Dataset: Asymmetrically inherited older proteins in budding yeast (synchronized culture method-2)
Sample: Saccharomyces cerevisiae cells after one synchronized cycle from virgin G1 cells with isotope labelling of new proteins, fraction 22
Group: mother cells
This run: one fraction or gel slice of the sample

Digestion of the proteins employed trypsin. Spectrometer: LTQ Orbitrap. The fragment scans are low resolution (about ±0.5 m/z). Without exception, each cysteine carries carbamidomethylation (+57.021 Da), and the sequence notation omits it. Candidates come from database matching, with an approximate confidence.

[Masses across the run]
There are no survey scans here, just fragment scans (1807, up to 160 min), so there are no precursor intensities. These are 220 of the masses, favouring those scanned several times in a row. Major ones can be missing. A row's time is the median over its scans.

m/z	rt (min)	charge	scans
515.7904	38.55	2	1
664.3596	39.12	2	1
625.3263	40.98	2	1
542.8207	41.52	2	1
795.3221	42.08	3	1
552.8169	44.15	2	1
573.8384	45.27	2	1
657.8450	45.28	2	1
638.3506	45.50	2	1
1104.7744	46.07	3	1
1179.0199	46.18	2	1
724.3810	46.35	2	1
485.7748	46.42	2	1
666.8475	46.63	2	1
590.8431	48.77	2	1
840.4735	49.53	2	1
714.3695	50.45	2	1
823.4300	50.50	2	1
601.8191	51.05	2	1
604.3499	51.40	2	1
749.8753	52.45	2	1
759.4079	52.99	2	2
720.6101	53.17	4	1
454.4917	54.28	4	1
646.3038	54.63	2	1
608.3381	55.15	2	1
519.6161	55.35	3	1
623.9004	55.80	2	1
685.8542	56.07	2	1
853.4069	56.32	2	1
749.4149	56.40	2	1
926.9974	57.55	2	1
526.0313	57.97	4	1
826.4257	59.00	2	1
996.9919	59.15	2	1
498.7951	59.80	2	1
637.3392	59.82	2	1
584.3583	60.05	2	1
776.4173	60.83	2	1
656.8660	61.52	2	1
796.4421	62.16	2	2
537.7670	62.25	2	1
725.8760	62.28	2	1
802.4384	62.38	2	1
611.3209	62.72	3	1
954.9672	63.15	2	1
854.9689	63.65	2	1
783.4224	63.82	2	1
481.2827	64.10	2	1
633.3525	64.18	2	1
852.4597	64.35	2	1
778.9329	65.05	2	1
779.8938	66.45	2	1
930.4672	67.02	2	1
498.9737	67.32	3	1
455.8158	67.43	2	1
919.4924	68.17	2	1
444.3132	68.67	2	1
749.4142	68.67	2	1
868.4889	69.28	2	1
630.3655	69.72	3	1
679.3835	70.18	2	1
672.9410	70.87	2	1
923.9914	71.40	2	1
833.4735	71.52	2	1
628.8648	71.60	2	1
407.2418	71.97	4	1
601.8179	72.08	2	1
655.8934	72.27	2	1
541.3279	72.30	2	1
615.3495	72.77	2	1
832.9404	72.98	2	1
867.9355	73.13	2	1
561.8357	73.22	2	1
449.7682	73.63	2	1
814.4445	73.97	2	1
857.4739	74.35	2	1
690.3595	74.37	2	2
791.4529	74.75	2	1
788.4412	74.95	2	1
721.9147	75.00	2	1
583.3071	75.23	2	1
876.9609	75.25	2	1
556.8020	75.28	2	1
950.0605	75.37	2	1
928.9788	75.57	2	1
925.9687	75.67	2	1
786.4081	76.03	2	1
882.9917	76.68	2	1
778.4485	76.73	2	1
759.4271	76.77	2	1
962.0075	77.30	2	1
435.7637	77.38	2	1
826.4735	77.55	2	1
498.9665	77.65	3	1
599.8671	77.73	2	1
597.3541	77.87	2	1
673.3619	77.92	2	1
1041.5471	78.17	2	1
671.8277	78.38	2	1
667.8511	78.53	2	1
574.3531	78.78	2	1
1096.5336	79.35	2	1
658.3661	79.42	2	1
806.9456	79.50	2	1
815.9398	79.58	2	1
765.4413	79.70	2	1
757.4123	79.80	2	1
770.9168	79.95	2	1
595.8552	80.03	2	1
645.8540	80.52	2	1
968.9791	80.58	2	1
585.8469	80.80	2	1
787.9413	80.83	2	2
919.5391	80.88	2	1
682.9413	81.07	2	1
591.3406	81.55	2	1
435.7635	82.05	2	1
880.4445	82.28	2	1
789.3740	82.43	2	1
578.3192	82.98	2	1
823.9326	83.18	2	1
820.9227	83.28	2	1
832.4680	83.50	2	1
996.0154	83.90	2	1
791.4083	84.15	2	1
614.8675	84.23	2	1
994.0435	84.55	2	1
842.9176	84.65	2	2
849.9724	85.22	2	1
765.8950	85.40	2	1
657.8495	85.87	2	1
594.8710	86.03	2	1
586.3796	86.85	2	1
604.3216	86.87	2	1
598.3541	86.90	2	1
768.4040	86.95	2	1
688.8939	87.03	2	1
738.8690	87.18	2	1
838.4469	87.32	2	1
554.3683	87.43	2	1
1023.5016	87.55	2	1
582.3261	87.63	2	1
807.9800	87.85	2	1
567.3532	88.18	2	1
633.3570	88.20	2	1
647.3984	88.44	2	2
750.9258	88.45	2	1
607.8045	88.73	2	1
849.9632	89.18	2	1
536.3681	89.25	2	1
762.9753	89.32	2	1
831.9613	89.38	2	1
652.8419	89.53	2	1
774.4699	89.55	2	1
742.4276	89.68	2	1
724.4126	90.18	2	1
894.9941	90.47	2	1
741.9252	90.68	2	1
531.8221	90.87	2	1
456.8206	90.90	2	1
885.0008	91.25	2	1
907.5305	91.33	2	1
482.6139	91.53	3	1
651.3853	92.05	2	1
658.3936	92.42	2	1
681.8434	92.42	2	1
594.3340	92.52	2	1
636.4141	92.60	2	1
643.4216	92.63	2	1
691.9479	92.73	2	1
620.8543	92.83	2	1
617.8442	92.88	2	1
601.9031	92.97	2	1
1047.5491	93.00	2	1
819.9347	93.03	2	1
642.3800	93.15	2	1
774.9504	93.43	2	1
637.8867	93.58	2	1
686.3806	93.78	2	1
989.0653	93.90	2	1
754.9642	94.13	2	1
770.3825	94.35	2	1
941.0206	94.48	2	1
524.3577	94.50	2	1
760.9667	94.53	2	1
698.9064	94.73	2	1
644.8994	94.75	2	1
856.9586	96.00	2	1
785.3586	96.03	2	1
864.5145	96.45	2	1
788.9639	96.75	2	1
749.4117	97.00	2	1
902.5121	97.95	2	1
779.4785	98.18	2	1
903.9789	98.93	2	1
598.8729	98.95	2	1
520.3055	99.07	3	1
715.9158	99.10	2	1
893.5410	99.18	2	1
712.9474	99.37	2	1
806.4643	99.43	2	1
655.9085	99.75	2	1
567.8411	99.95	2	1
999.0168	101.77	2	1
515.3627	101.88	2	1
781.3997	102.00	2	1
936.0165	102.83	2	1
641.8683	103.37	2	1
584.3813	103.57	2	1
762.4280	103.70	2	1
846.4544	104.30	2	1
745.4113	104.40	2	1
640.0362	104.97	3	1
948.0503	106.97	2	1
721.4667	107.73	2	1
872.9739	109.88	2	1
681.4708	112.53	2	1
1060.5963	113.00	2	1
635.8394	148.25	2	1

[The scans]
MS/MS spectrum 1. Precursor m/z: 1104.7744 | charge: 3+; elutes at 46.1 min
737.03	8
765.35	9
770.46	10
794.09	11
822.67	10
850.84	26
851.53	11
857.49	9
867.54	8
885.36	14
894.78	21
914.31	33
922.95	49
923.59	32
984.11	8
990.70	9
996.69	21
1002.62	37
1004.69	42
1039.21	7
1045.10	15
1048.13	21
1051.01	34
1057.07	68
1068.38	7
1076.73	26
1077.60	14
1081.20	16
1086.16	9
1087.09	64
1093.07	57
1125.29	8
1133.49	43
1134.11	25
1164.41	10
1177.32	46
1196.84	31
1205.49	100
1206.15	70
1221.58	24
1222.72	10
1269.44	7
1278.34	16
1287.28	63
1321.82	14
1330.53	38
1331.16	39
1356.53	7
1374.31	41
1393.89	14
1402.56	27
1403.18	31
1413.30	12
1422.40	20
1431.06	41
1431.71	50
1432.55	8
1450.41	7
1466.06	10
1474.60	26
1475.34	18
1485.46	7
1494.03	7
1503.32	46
Call: GSYGSGGSSYGSGGGSYGSGGGGGGHGSYGSGSSSGGYR, 99%
Source protein: Keratin, type II cytoskeletal 1 (KRT1, P04264, Homo sapiens) (or a close relative), a common contaminant
Annotated peaks: 765.35 = y17(2+); 770.46 = y8; 794.09 = y18(2+); 822.67 = y19(2+); 850.84 = y20(2+); 857.49 = y9; 885.36 = b10-H2O or y21-H2O(2+); 894.78 = y21(2+); 914.31 = y10; 922.95 = y22(2+); 1002.62 = y36(3+); 1004.69 = y23(2+); 1039.21 = y24-H2O(2+); 1048.13 = y24(2+); 1057.07 = y37(3+); 1076.73 = y25(2+); 1133.49 = y27(2+); 1164.41 = y12; 1177.32 = y28(2+); 1205.49 = y29(2+); 1221.58 = y13; 1222.72 = y13 iso1; 1287.28 = y30(2+); 1330.53 = y31(2+); 1374.31 = y32(2+); 1402.56 = y33(2+); 1431.06 = y34(2+) or b35(2+); 1474.60 = y35(2+); 1494.03 = y36-H2O(2+); 1503.32 = y36(2+)

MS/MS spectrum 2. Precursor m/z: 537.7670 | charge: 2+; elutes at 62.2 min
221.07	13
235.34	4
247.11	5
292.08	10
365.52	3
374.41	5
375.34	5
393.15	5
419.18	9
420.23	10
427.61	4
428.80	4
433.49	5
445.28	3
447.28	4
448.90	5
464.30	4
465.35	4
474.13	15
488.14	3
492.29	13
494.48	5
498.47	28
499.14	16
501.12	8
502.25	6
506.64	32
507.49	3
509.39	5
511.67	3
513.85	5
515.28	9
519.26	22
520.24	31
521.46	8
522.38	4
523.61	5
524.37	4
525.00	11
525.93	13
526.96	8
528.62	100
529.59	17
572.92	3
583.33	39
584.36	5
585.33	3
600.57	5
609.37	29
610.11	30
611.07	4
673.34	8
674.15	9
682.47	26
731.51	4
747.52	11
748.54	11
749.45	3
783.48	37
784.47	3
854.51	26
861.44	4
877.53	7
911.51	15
Call: YGATVYSWK, 99%
Source protein: Glucose-6-phosphate 1-epimerase (YMR099C, Q03161)
Annotated peaks: 221.07 = b2; 292.08 = b3; 393.15 = b4; 420.23 = y3; 464.30 = a5; 492.29 = b5; 528.62 = parent-H2O(2+); 583.33 = y4; 584.36 = y4 iso1; 682.47 = y5; 783.48 = y6; 784.47 = y6 iso1; 854.51 = y7; 911.51 = y8

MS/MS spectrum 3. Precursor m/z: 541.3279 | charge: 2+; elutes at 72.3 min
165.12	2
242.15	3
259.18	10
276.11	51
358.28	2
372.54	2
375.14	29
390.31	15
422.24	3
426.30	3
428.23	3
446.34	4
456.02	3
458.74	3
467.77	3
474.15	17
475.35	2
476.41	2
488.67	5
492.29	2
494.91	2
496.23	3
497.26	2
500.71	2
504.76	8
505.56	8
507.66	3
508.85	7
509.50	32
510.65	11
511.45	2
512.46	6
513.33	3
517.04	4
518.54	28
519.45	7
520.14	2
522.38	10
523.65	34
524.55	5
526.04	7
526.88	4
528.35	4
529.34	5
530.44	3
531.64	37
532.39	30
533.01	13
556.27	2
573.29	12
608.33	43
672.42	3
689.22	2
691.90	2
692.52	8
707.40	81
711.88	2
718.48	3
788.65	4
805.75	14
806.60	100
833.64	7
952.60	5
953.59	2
Call: FQVVVLNTR[Label:13C(6)], 99%
Source protein: Medium-chain fatty acid ethyl ester synthase/esterase 2 (EHT1, P38295)
Annotated peaks: 259.18 = b2-NH3; 276.11 = b2; 358.28 = b3-NH3; 375.14 = b3; 467.77 = y8(2+); 474.15 = b4; 475.35 = b4 iso1; 492.29 = y4-NH3; 509.50 = y4; 510.65 = y4 iso1; 556.27 = b5-NH3; 573.29 = b5; 608.33 = y5; 707.40 = y6; 806.60 = y7

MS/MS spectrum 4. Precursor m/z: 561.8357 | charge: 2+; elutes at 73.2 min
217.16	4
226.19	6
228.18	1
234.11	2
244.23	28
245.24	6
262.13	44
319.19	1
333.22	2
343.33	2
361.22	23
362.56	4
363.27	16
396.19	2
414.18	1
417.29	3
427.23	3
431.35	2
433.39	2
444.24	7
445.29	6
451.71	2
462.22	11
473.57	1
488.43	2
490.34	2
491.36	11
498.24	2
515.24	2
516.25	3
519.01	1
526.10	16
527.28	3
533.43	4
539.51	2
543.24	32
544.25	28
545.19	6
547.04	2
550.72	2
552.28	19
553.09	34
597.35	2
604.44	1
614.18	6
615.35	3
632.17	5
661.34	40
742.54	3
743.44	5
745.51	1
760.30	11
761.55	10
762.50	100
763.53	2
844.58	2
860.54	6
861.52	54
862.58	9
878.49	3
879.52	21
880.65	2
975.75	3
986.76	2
Call: FNVTVAQLPK[Label:13C(6)], 98%
Source protein: CDP-diacylglycerol--serine O-phosphatidyltransferase (CHO1, P08456)
Annotated peaks: 244.23 = b2-H2O; 262.13 = b2; 333.22 = a3; 361.22 = b3; 363.27 = y3; 444.24 = b4-H2O; 462.22 = b4; 491.36 = y4; 543.24 = b5-H2O; 553.09 = parent-H2O(2+); 661.34 = y6; 742.54 = b7-H2O; 743.44 = b7-NH3; 760.30 = b7; 762.50 = y7; 763.53 = y7 iso1; 844.58 = y8-NH3; 861.52 = y8; 862.58 = y8 iso1

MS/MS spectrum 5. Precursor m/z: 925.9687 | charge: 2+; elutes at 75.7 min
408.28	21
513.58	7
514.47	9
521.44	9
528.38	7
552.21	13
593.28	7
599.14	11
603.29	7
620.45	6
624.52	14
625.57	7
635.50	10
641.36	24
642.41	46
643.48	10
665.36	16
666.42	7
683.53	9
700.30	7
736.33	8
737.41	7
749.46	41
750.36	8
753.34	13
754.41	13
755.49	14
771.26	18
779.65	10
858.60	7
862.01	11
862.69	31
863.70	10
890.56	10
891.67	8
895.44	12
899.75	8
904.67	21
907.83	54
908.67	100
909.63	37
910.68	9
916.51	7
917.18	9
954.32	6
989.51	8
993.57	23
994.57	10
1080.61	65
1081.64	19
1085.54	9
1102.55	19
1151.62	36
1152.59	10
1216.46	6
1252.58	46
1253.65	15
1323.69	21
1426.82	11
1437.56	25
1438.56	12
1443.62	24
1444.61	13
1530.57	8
Call: VTNVNATASMLNNISSSK, 99%
Source protein: SAGA complex/transcription factor TFIID complex subunit TAF12 (TAF12, Q03761)
Annotated peaks: 408.28 = y4; 521.44 = y5; 528.38 = b5; 635.50 = y6; 700.30 = b7; 749.46 = y7; 750.36 = y7 iso1; 753.34 = b8-H2O; 754.41 = b8-NH3; 858.60 = b9; 862.69 = y8; 863.70 = y8 iso1; 917.18 = parent-H2O(2+); 989.51 = b10; 993.57 = y9; 994.57 = y9 iso1; 1080.61 = y10; 1081.64 = y10 iso1; 1085.54 = b11-NH3; 1102.55 = b11; 1151.62 = y11; 1152.59 = y11 iso1; 1252.58 = y12; 1253.65 = y12 iso1; 1323.69 = y13; 1426.82 = b14-NH3; 1443.62 = b14; 1444.61 = b14 iso1

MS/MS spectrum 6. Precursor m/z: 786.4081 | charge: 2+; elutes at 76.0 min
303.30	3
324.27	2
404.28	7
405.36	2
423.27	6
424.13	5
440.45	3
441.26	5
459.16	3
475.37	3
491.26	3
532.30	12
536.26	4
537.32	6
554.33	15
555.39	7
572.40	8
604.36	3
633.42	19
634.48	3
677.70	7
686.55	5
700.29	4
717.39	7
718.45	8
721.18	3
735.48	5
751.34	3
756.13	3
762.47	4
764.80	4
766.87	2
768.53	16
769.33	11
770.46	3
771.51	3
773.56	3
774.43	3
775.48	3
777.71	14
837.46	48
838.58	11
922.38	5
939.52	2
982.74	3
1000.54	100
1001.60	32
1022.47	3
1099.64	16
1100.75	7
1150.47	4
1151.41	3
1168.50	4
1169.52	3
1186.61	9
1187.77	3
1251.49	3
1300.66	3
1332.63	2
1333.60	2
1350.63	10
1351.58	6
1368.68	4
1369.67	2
Call: ISANSVYGFTGATVGK, 99%
Source protein: DNA polymerase delta catalytic subunit (POL3, P15436)
Annotated peaks: 303.30 = y3; 404.28 = y4; 405.36 = y4 iso1; 475.37 = y5; 532.30 = y6; 554.33 = b6-H2O; 572.40 = b6; 633.42 = y7; 634.48 = y7 iso1; 717.39 = b7-H2O; 718.45 = b7-NH3; 735.48 = b7; 762.47 = y8-H2O; 777.71 = parent-H2O(2+); 837.46 = y9; 838.58 = y9 iso1; 922.38 = b9-NH3; 939.52 = b9; 1000.54 = y10; 1001.60 = y10 iso1; 1022.47 = b10-H2O; 1099.64 = y11; 1100.75 = y11 iso1; 1168.50 = b12; 1186.61 = y12; 1187.77 = y12 iso1; 1300.66 = y13; 1350.63 = b14-H2O; 1368.68 = b14; 1369.67 = b14 iso1

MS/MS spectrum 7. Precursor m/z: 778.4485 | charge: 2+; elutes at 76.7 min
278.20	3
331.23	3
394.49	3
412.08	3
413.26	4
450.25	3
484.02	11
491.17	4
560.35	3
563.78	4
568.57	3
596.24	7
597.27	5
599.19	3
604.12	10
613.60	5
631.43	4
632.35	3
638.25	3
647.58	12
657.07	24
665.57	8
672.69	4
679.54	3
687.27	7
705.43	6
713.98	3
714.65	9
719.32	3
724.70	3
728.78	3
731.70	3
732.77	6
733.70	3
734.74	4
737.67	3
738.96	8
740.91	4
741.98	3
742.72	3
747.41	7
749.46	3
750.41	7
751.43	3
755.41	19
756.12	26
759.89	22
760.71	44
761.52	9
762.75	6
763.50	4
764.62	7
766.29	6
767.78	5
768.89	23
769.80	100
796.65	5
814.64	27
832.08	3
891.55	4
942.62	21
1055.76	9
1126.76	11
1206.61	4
Call: QDSVAIKPIINVMK, 99%
Source protein: ATP-dependent RNA helicase ROK1 (ROK1, P45818)
Annotated peaks: 278.20 = y2; 331.23 = b3; 413.26 = b4-NH3; 484.02 = b5-NH3; 491.17 = y4; 596.24 = b6-H2O; 604.12 = y5; 657.07 = y12(2+); 714.65 = y13(2+); 769.80 = parent-H2O(2+); 814.64 = y7; 942.62 = y8; 1055.76 = y9; 1126.76 = y10

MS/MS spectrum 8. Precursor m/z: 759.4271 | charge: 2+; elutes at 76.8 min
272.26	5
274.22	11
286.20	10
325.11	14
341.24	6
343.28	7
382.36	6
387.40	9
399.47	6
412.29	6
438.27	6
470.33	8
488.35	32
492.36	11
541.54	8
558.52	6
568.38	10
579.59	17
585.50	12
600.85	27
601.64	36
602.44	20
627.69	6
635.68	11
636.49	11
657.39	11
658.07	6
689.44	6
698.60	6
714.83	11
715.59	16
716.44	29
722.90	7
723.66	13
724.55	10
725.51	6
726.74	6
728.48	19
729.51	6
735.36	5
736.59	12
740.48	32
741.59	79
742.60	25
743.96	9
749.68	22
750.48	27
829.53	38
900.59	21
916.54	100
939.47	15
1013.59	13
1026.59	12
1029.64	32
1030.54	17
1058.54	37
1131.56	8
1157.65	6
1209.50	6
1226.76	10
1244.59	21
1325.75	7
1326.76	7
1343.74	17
Call: FVNQISNNITIVR, 99%
Source protein: Vacuolar protein sorting-associated protein 29 (VPS29, P38759)
Annotated peaks: 274.22 = y2; 343.28 = b3-H2O; 387.40 = y3; 470.33 = y4-H2O; 488.35 = y4; 579.59 = y10(2+); 601.64 = y5; 636.49 = y11(2+); 689.44 = b6; 698.60 = y6-NH3; 715.59 = y6; 750.48 = parent-H2O(2+); 829.53 = y7; 916.54 = y8; 1013.59 = b9-NH3; 1029.64 = y9; 1131.56 = b10; 1157.65 = y10; 1226.76 = b11-H2O; 1244.59 = b11; 1325.75 = b12-H2O; 1343.74 = b12

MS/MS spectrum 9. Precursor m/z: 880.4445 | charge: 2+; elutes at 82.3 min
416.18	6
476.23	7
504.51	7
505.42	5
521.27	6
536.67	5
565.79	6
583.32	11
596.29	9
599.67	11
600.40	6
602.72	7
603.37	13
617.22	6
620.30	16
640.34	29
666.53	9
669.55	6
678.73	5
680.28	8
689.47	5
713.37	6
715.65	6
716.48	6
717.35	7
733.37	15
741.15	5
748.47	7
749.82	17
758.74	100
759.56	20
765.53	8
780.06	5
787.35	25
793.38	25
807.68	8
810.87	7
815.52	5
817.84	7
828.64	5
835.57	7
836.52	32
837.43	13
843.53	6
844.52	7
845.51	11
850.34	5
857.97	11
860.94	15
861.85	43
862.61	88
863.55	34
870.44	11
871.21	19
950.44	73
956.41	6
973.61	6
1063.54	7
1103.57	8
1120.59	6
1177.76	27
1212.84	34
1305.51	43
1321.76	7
Call: INNIQNIYFGGSYTR, 99%
Source protein: Pantothenate kinase CAB1 (CAB1, Q04430)
Annotated peaks: 583.32 = y5 or b5; 640.34 = y6; 680.28 = b6-NH3; 787.35 = y7; 793.38 = b7-NH3; 871.21 = parent-H2O(2+); 950.44 = y8; 956.41 = b8-NH3; 973.61 = b8; 1063.54 = y9; 1103.57 = b9-NH3; 1120.59 = b9; 1177.76 = b10 or y10; 1305.51 = y11; 1321.76 = b12

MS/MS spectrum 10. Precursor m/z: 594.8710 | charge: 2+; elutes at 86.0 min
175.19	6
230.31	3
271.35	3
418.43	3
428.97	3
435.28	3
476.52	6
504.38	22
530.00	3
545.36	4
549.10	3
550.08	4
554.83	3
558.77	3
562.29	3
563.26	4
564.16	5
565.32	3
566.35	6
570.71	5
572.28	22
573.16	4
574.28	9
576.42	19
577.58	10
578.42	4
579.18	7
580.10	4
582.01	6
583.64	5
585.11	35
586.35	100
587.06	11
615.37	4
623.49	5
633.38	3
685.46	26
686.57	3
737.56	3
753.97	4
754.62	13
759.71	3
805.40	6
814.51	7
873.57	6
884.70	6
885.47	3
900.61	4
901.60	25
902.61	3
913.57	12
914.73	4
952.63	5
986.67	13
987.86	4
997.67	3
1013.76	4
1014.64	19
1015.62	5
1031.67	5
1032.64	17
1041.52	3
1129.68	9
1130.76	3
Call: R[Label:13C(6)]LVELMFIR[Label:13C(6)], 95%
Source protein: Fatty acid synthase subunit beta (FAS1, P07149)
Annotated peaks: 504.38 = b4; 572.28 = y4; 573.16 = y4 iso1; 685.46 = y5; 686.57 = y5 iso1; 814.51 = y6; 913.57 = y7; 914.73 = y7 iso1

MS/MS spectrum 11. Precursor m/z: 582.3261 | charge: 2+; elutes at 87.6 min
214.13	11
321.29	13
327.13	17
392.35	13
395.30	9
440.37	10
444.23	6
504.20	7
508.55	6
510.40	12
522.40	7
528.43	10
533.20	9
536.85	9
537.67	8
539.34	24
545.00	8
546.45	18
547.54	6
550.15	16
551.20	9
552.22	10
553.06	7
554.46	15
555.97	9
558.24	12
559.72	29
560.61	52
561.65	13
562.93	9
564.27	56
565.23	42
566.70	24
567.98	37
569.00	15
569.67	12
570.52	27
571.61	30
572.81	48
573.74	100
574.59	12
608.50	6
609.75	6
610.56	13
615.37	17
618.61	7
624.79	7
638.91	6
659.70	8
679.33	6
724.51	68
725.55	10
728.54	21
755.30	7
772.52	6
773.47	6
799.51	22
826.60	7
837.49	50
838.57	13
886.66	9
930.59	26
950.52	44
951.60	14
Call: VNLLNAFASSK, 99%
Source protein: eIF-2-alpha kinase activator GCN1 (GCN1, P33892)
Annotated peaks: 214.13 = b2; 321.29 = y3; 327.13 = b3; 392.35 = y4; 440.37 = b4; 522.40 = y5-NH3; 539.34 = y5; 554.46 = b5; 573.74 = parent-H2O(2+); 608.50 = b6-NH3; 610.56 = y6; 724.51 = y7; 725.55 = y7 iso1; 772.52 = b7; 826.60 = b8-NH3; 837.49 = y8; 838.57 = y8 iso1; 930.59 = b9; 950.52 = y9; 951.60 = y9 iso1

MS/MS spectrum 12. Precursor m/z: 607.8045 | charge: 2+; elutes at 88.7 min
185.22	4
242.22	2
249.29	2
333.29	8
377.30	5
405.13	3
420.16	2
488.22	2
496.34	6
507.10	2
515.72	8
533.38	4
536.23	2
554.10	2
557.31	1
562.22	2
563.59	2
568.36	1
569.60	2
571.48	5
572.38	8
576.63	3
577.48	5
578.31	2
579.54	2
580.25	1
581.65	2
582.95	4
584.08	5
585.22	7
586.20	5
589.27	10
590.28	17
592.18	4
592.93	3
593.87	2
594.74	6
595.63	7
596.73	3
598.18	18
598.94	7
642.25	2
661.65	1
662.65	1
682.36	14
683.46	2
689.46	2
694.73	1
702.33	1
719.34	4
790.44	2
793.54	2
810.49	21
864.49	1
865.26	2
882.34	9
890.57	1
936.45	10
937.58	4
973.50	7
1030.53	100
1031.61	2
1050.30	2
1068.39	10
Call: AIGYQWYWK, 99%
Source protein: Cytochrome c oxidase subunit 2 (COX2, P00410)
Annotated peaks: 185.22 = b2; 333.29 = y2; 377.30 = a4; 405.13 = b4; 496.34 = y3; 515.72 = y7(2+); 533.38 = b5; 572.38 = y8(2+); 682.36 = y4; 683.46 = y4 iso1; 719.34 = b6; 793.54 = y5-NH3; 810.49 = y5; 882.34 = b7; 973.50 = y6; 1030.53 = y7; 1031.61 = y7 iso1; 1068.39 = b8

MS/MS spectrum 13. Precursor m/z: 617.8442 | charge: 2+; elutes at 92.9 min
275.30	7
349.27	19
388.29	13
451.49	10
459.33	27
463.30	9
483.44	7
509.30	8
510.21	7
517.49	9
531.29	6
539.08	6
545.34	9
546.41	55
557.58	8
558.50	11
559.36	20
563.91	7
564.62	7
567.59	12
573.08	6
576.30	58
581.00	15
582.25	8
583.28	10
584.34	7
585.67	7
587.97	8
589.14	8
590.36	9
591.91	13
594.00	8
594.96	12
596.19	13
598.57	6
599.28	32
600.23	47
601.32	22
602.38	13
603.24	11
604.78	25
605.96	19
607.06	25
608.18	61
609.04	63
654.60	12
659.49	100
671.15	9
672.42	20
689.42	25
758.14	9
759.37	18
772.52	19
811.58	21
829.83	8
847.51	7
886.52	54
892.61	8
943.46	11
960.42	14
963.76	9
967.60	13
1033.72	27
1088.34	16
Call: NSFNILSAIQK, 99%
Source protein: ATP-dependent RNA helicase DBP5 (DBP5, P20449)
Annotated peaks: 275.30 = y2; 349.27 = b3; 388.29 = y3; 459.33 = y4; 463.30 = b4; 517.49 = y9(2+); 546.41 = y5; 559.36 = b5-NH3; 576.30 = b5; 609.04 = parent-H2O(2+); 659.49 = y6; 672.42 = b6-NH3; 689.42 = b6; 759.37 = b7-NH3; 772.52 = y7; 847.51 = b8; 886.52 = y8; 943.46 = b9-NH3; 960.42 = b9; 1033.72 = y9

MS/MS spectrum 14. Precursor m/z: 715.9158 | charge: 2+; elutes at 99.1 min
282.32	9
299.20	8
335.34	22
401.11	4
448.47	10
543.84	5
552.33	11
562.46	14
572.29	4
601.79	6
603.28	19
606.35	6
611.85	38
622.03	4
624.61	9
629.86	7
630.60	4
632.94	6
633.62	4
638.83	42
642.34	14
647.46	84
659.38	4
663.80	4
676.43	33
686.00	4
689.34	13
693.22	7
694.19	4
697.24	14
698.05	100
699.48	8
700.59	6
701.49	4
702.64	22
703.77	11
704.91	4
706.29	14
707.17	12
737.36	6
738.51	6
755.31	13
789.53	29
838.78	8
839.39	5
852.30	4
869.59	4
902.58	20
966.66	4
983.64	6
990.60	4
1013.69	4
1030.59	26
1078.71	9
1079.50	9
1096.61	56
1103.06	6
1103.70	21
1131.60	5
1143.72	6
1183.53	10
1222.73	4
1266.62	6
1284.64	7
Call: STVIQLLNNISTK, 99%
Source protein: Protein ARG5,6, mitochondrial (ARG5,6, Q01217)
Annotated peaks: 335.34 = y3; 401.11 = b4; 448.47 = y4; 562.46 = y5; 622.03 = y11(2+); 624.61 = b6-H2O; 642.34 = b6; 659.38 = y6-NH3; 676.43 = y6; 737.36 = b7-H2O; 738.51 = b7-NH3; 755.31 = b7; 789.53 = y7; 869.59 = b8; 902.58 = y8; 966.66 = b9-NH3; 983.64 = b9; 1013.69 = y9-NH3; 1030.59 = y9; 1078.71 = b10-H2O; 1096.61 = b10; 1143.72 = y10; 1183.53 = b11; 1266.62 = b12-H2O; 1284.64 = b12

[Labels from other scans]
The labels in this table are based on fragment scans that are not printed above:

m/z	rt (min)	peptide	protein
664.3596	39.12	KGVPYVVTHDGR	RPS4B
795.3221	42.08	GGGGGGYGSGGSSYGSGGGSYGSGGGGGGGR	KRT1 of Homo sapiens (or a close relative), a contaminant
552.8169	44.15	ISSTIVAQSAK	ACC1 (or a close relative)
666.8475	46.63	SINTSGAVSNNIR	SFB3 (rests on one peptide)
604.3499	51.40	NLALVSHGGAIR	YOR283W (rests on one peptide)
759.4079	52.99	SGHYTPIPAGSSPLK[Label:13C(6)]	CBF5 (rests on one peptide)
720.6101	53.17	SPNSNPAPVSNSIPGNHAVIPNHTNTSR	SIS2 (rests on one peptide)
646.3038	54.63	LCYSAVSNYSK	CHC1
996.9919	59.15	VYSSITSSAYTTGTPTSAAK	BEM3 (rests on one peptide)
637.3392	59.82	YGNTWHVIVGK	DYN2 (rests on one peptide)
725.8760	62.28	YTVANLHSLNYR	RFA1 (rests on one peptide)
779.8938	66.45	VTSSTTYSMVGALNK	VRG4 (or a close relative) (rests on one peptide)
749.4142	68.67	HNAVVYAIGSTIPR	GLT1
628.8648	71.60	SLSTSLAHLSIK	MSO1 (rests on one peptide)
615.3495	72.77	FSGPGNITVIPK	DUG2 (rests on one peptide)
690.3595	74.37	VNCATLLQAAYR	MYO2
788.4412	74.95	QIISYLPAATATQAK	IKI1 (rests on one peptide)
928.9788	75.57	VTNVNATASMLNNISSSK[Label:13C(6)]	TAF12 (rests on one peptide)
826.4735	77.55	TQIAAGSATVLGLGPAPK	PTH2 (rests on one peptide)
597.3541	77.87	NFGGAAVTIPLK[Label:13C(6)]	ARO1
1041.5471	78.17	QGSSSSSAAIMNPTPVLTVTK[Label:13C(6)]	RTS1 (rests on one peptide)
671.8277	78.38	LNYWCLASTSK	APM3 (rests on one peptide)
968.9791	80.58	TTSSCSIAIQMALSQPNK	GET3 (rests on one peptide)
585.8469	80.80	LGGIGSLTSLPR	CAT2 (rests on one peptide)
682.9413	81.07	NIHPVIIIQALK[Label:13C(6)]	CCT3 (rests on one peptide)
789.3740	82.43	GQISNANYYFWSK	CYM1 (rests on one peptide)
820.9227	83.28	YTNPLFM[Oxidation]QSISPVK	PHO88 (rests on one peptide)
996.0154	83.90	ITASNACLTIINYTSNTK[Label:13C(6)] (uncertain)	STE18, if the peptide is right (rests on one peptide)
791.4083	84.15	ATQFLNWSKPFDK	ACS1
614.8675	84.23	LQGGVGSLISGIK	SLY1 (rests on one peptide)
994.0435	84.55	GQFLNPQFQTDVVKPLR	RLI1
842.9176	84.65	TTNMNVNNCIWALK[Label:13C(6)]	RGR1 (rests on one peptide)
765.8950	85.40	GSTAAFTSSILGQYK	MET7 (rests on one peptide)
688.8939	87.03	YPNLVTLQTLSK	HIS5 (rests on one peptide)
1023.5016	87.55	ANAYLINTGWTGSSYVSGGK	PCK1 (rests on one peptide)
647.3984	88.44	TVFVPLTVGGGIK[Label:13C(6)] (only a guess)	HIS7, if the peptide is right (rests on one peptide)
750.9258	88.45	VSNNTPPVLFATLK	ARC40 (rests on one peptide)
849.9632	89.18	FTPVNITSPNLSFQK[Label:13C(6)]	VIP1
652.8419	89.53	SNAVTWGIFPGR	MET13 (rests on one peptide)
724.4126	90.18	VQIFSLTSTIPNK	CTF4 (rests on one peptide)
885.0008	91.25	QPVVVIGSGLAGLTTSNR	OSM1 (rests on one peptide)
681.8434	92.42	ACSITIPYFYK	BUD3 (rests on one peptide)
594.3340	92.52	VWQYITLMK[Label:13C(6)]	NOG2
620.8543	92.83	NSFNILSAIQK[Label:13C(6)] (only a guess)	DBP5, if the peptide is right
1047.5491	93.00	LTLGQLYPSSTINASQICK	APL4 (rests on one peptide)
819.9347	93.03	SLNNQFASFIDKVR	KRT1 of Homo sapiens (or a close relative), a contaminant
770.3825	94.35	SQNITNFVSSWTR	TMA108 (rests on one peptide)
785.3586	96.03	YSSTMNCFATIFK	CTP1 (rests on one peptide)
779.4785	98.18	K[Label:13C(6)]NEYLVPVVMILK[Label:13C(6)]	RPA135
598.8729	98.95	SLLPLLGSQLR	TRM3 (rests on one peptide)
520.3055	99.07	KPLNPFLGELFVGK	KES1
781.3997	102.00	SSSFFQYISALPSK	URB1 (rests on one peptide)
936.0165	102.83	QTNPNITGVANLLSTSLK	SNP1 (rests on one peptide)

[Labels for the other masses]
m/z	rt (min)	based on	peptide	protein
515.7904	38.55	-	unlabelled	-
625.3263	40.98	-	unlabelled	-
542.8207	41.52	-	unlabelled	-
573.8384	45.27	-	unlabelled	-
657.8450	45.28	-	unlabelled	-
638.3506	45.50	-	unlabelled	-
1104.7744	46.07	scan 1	GSYGSGGSSYGSGGGSYGSGGGGGGHGSYGSGSSSGGYR	KRT1 of Homo sapiens (or a close relative), a contaminant
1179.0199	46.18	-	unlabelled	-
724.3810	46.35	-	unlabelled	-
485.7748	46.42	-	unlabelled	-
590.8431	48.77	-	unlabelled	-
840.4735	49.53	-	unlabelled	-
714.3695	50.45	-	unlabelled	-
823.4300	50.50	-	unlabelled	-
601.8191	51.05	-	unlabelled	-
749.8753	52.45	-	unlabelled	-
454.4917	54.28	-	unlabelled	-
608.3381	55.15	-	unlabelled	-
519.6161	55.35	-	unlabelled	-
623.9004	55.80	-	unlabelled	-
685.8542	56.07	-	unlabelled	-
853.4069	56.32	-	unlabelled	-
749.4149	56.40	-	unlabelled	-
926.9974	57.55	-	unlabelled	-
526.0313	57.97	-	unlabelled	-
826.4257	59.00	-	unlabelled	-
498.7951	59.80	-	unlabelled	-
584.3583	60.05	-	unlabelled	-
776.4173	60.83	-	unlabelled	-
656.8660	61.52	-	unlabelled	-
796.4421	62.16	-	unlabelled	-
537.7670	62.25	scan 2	YGATVYSWK	YMR099C
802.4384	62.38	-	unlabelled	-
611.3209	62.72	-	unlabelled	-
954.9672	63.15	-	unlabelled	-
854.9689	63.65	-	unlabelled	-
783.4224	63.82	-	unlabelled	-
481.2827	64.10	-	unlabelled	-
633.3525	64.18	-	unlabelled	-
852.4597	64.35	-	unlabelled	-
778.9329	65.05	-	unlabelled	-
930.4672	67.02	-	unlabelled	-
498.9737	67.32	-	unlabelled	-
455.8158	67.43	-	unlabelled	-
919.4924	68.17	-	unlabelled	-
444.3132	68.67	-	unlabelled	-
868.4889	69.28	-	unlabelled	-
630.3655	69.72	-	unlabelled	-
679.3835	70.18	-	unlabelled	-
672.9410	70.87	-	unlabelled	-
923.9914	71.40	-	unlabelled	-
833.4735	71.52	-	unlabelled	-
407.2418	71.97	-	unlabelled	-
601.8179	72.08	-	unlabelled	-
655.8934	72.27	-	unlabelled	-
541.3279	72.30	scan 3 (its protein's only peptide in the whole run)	FQVVVLNTR[Label:13C(6)]	EHT1 (rests on one peptide)
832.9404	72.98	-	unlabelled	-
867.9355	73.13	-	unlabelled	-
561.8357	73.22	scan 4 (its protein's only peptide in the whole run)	FNVTVAQLPK[Label:13C(6)]	CHO1 (rests on one peptide)
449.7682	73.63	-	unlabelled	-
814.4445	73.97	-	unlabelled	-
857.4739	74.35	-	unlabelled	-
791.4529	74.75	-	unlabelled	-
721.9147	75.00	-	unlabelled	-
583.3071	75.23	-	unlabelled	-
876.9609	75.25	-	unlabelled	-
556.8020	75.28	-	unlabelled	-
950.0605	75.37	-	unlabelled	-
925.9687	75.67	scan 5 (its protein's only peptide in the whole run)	VTNVNATASMLNNISSSK	TAF12 (rests on one peptide)
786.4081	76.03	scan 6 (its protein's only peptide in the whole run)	ISANSVYGFTGATVGK	POL3 (rests on one peptide)
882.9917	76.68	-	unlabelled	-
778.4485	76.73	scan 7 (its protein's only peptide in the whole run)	QDSVAIKPIINVMK	ROK1 (rests on one peptide)
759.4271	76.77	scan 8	FVNQISNNITIVR	VPS29
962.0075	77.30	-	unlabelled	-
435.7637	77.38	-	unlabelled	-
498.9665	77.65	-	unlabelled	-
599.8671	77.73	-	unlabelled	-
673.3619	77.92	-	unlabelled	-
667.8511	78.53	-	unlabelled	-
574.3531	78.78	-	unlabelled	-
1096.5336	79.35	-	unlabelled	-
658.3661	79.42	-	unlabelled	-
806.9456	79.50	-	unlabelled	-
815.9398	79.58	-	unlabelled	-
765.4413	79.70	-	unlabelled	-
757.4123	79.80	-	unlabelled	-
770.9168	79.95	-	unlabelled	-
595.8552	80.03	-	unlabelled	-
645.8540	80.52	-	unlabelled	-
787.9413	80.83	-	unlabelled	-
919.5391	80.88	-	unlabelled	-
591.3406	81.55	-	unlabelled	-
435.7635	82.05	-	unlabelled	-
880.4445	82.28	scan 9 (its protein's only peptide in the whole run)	INNIQNIYFGGSYTR	CAB1 (rests on one peptide)
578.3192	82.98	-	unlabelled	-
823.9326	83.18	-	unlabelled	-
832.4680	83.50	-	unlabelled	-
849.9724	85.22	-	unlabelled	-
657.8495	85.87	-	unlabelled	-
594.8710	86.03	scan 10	R[Label:13C(6)]LVELMFIR[Label:13C(6)]	FAS1
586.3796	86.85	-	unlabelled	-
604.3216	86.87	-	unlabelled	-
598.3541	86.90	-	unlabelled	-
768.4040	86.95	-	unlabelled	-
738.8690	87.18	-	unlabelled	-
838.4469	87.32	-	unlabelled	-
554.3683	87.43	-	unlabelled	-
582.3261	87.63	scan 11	VNLLNAFASSK	GCN1
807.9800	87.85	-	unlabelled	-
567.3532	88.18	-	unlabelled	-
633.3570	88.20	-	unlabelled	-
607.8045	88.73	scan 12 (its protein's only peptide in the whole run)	AIGYQWYWK	COX2 (rests on one peptide)
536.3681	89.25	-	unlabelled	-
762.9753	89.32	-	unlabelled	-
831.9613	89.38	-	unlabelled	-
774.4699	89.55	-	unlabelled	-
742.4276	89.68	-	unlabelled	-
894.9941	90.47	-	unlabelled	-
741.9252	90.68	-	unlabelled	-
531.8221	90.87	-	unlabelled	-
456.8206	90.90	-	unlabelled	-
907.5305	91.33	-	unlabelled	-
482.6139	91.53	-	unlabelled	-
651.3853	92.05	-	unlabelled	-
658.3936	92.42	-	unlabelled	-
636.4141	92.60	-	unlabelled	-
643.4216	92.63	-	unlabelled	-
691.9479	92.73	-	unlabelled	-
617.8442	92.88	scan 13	NSFNILSAIQK	DBP5
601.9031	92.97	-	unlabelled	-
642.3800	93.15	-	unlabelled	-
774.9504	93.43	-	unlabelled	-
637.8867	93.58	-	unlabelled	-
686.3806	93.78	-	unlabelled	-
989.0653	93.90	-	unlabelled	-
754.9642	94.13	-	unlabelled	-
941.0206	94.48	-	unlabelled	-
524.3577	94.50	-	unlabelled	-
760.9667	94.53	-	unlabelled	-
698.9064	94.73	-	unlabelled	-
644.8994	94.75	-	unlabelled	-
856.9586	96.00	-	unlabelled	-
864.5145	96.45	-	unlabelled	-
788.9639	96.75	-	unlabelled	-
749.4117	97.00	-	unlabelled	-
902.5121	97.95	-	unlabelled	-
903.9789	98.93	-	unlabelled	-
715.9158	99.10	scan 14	STVIQLLNNISTK	ARG5,6
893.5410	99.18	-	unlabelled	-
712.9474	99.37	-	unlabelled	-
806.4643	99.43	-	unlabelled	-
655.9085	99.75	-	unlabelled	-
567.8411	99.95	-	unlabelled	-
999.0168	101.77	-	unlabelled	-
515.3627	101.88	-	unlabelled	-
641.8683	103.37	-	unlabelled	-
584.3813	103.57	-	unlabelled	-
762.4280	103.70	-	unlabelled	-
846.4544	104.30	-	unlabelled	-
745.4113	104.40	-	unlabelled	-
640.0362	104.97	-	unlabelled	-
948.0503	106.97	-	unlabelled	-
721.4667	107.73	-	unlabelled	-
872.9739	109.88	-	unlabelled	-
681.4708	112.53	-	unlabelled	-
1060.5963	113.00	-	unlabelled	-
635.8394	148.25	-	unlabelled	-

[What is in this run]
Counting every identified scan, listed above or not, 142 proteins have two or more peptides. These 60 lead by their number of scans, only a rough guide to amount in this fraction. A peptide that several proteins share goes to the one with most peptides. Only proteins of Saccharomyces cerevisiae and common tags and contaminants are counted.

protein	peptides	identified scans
Alcohol dehydrogenase 1 (ADH1, P00330)	2	42
Fructose-bisphosphate aldolase (FBA1, P14540)	3	40
Large ribosomal subunit protein eL43A (RPL43A, P0CX25)	2	37
Small ribosomal subunit protein uS2B (RPS0B, P46654) (or a close relative)	2	13
Pyruvate kinase 1 (CDC19, P00549)	2	11
Keratin, type II cytoskeletal 1 (KRT1, P04264, Homo sapiens), a common contaminant	8	9
Glyceraldehyde-3-phosphate dehydrogenase 1 (TDH1, P00360) (or a close relative)	2	7
Acetyl-CoA carboxylase (ACC1, Q00955)	6	6
Fatty acid synthase subunit beta (FAS1, P07149)	6	6
Non-selective voltage-gated ion channel 1 (POR1, P04840)	4	6
Triosephosphate isomerase (TPI1, P00942)	3	6
Large ribosomal subunit protein uL11A (RPL12A, P0CX53)	2	6
Large ribosomal subunit protein uL4A (RPL4A, P10664)	4	4
Fatty acid synthase subunit alpha (FAS2, P19097)	4	4
Clustered mitochondria protein 1 (CLU1, Q03690)	4	4
5-methyltetrahydropteroyltriglutamate--homocysteine methyltransferase (MET6, P05694)	4	4
Protein SCP160 (SCP160, P06105)	4	4
Oxysterol-binding protein homolog 4 (KES1, P35844)	3	4
ATP-dependent RNA helicase SUB2 (SUB2, Q07478)	3	4
Elongation factor 3A (YEF3, P16521)	3	4
Malate dehydrogenase, mitochondrial (MDH1, P17505)	3	4
Mitochondrial phosphate carrier protein (MIR1, P23641)	3	4
Mannose-1-phosphate guanyltransferase (PSA1, P41940)	3	4
DNA-directed RNA polymerase I subunit RPA135 (RPA135, P22138)	3	4
Phosphoglycerate kinase (PGK1, P00560)	3	4
Enolase 2 (ENO2, P00925)	2	4
Cystathionine beta-synthase (CYS4, P32582)	3	3
Small ribosomal subunit protein uS17A (RPS11A, P0CX47)	3	3
Pentafunctional AROM polypeptide (ARO1, P08566)	3	3
Acetyl-CoA acetyltransferase (ERG10, P41338)	3	3
Threonine--tRNA ligase, cytoplasmic (THS1, P04801)	3	3
Transcriptional modulator WTM1 (WTM1, Q12363)	3	3
Putative proline--tRNA ligase YHR020W (YHR020W, P38708)	3	3
C-1-tetrahydrofolate synthase, cytoplasmic (ADE3, P07245)	3	3
Eukaryotic translation initiation factor 3 subunit B (PRT1, P06103)	3	3
Nucleoporin NUP2 (NUP2, P32499)	3	3
Protein ARG5,6, mitochondrial (ARG5,6, Q01217)	3	3
Rotenone-insensitive NADH-ubiquinone oxidoreductase, mitochondrial (NDI1, P32340)	3	3
Polyadenylate-binding protein, cytoplasmic and nuclear (PAB1, P04147)	3	3
Isoleucine--tRNA ligase, cytoplasmic (ILS1, P09436)	3	3
Potassium-activated aldehyde dehydrogenase, mitochondrial (ALD4, P46367)	3	3
Magnesium-activated aldehyde dehydrogenase, cytosolic (ALD6, P54115)	3	3
Glycerol-1-phosphate phosphohydrolase 1 (GPP1, P41277)	3	3
Pyruvate decarboxylase isozyme 1 (PDC1, P06169)	3	3
Keratin, type I cytoskeletal 10 (KRT10, P13645, Homo sapiens), a common contaminant	3	3
Pescadillo homolog (NOP7, P53261)	2	3
Glycine--tRNA ligase 1, mitochondrial (GRS1, P38088)	2	3
ATP-dependent RNA helicase DBP5 (DBP5, P20449)	2	3
Structural maintenance of chromosomes protein 2 (SMC2, P38989)	2	3
Myosin-2 (MYO2, P19524)	2	3
Aminopeptidase 2, mitochondrial (APE2, P32454)	2	3
Malate dehydrogenase, peroxisomal (MDH3, P32419)	2	3
Bifunctional purine biosynthetic protein ADE5,7 (ADE57, P07244)	2	3
Small ribosomal subunit protein uS13A (RPS18A, P0CX55)	2	3
Import motor subunit, mitochondrial (SSC1, P0CS90)	2	3
Inositol hexakisphosphate and diphosphoinositol-pentakisphosphate kinase (VIP1, Q06685)	2	3
Conserved oligomeric Golgi complex subunit 4 (COG4, Q06096)	2	2
Eukaryotic peptide chain release factor GTP-binding subunit (SUP35, P05453)	2	2
Histone H4 (HHF1, P02309)	2	2
Nucleoside diphosphate kinase (YNK1, P36010)	2	2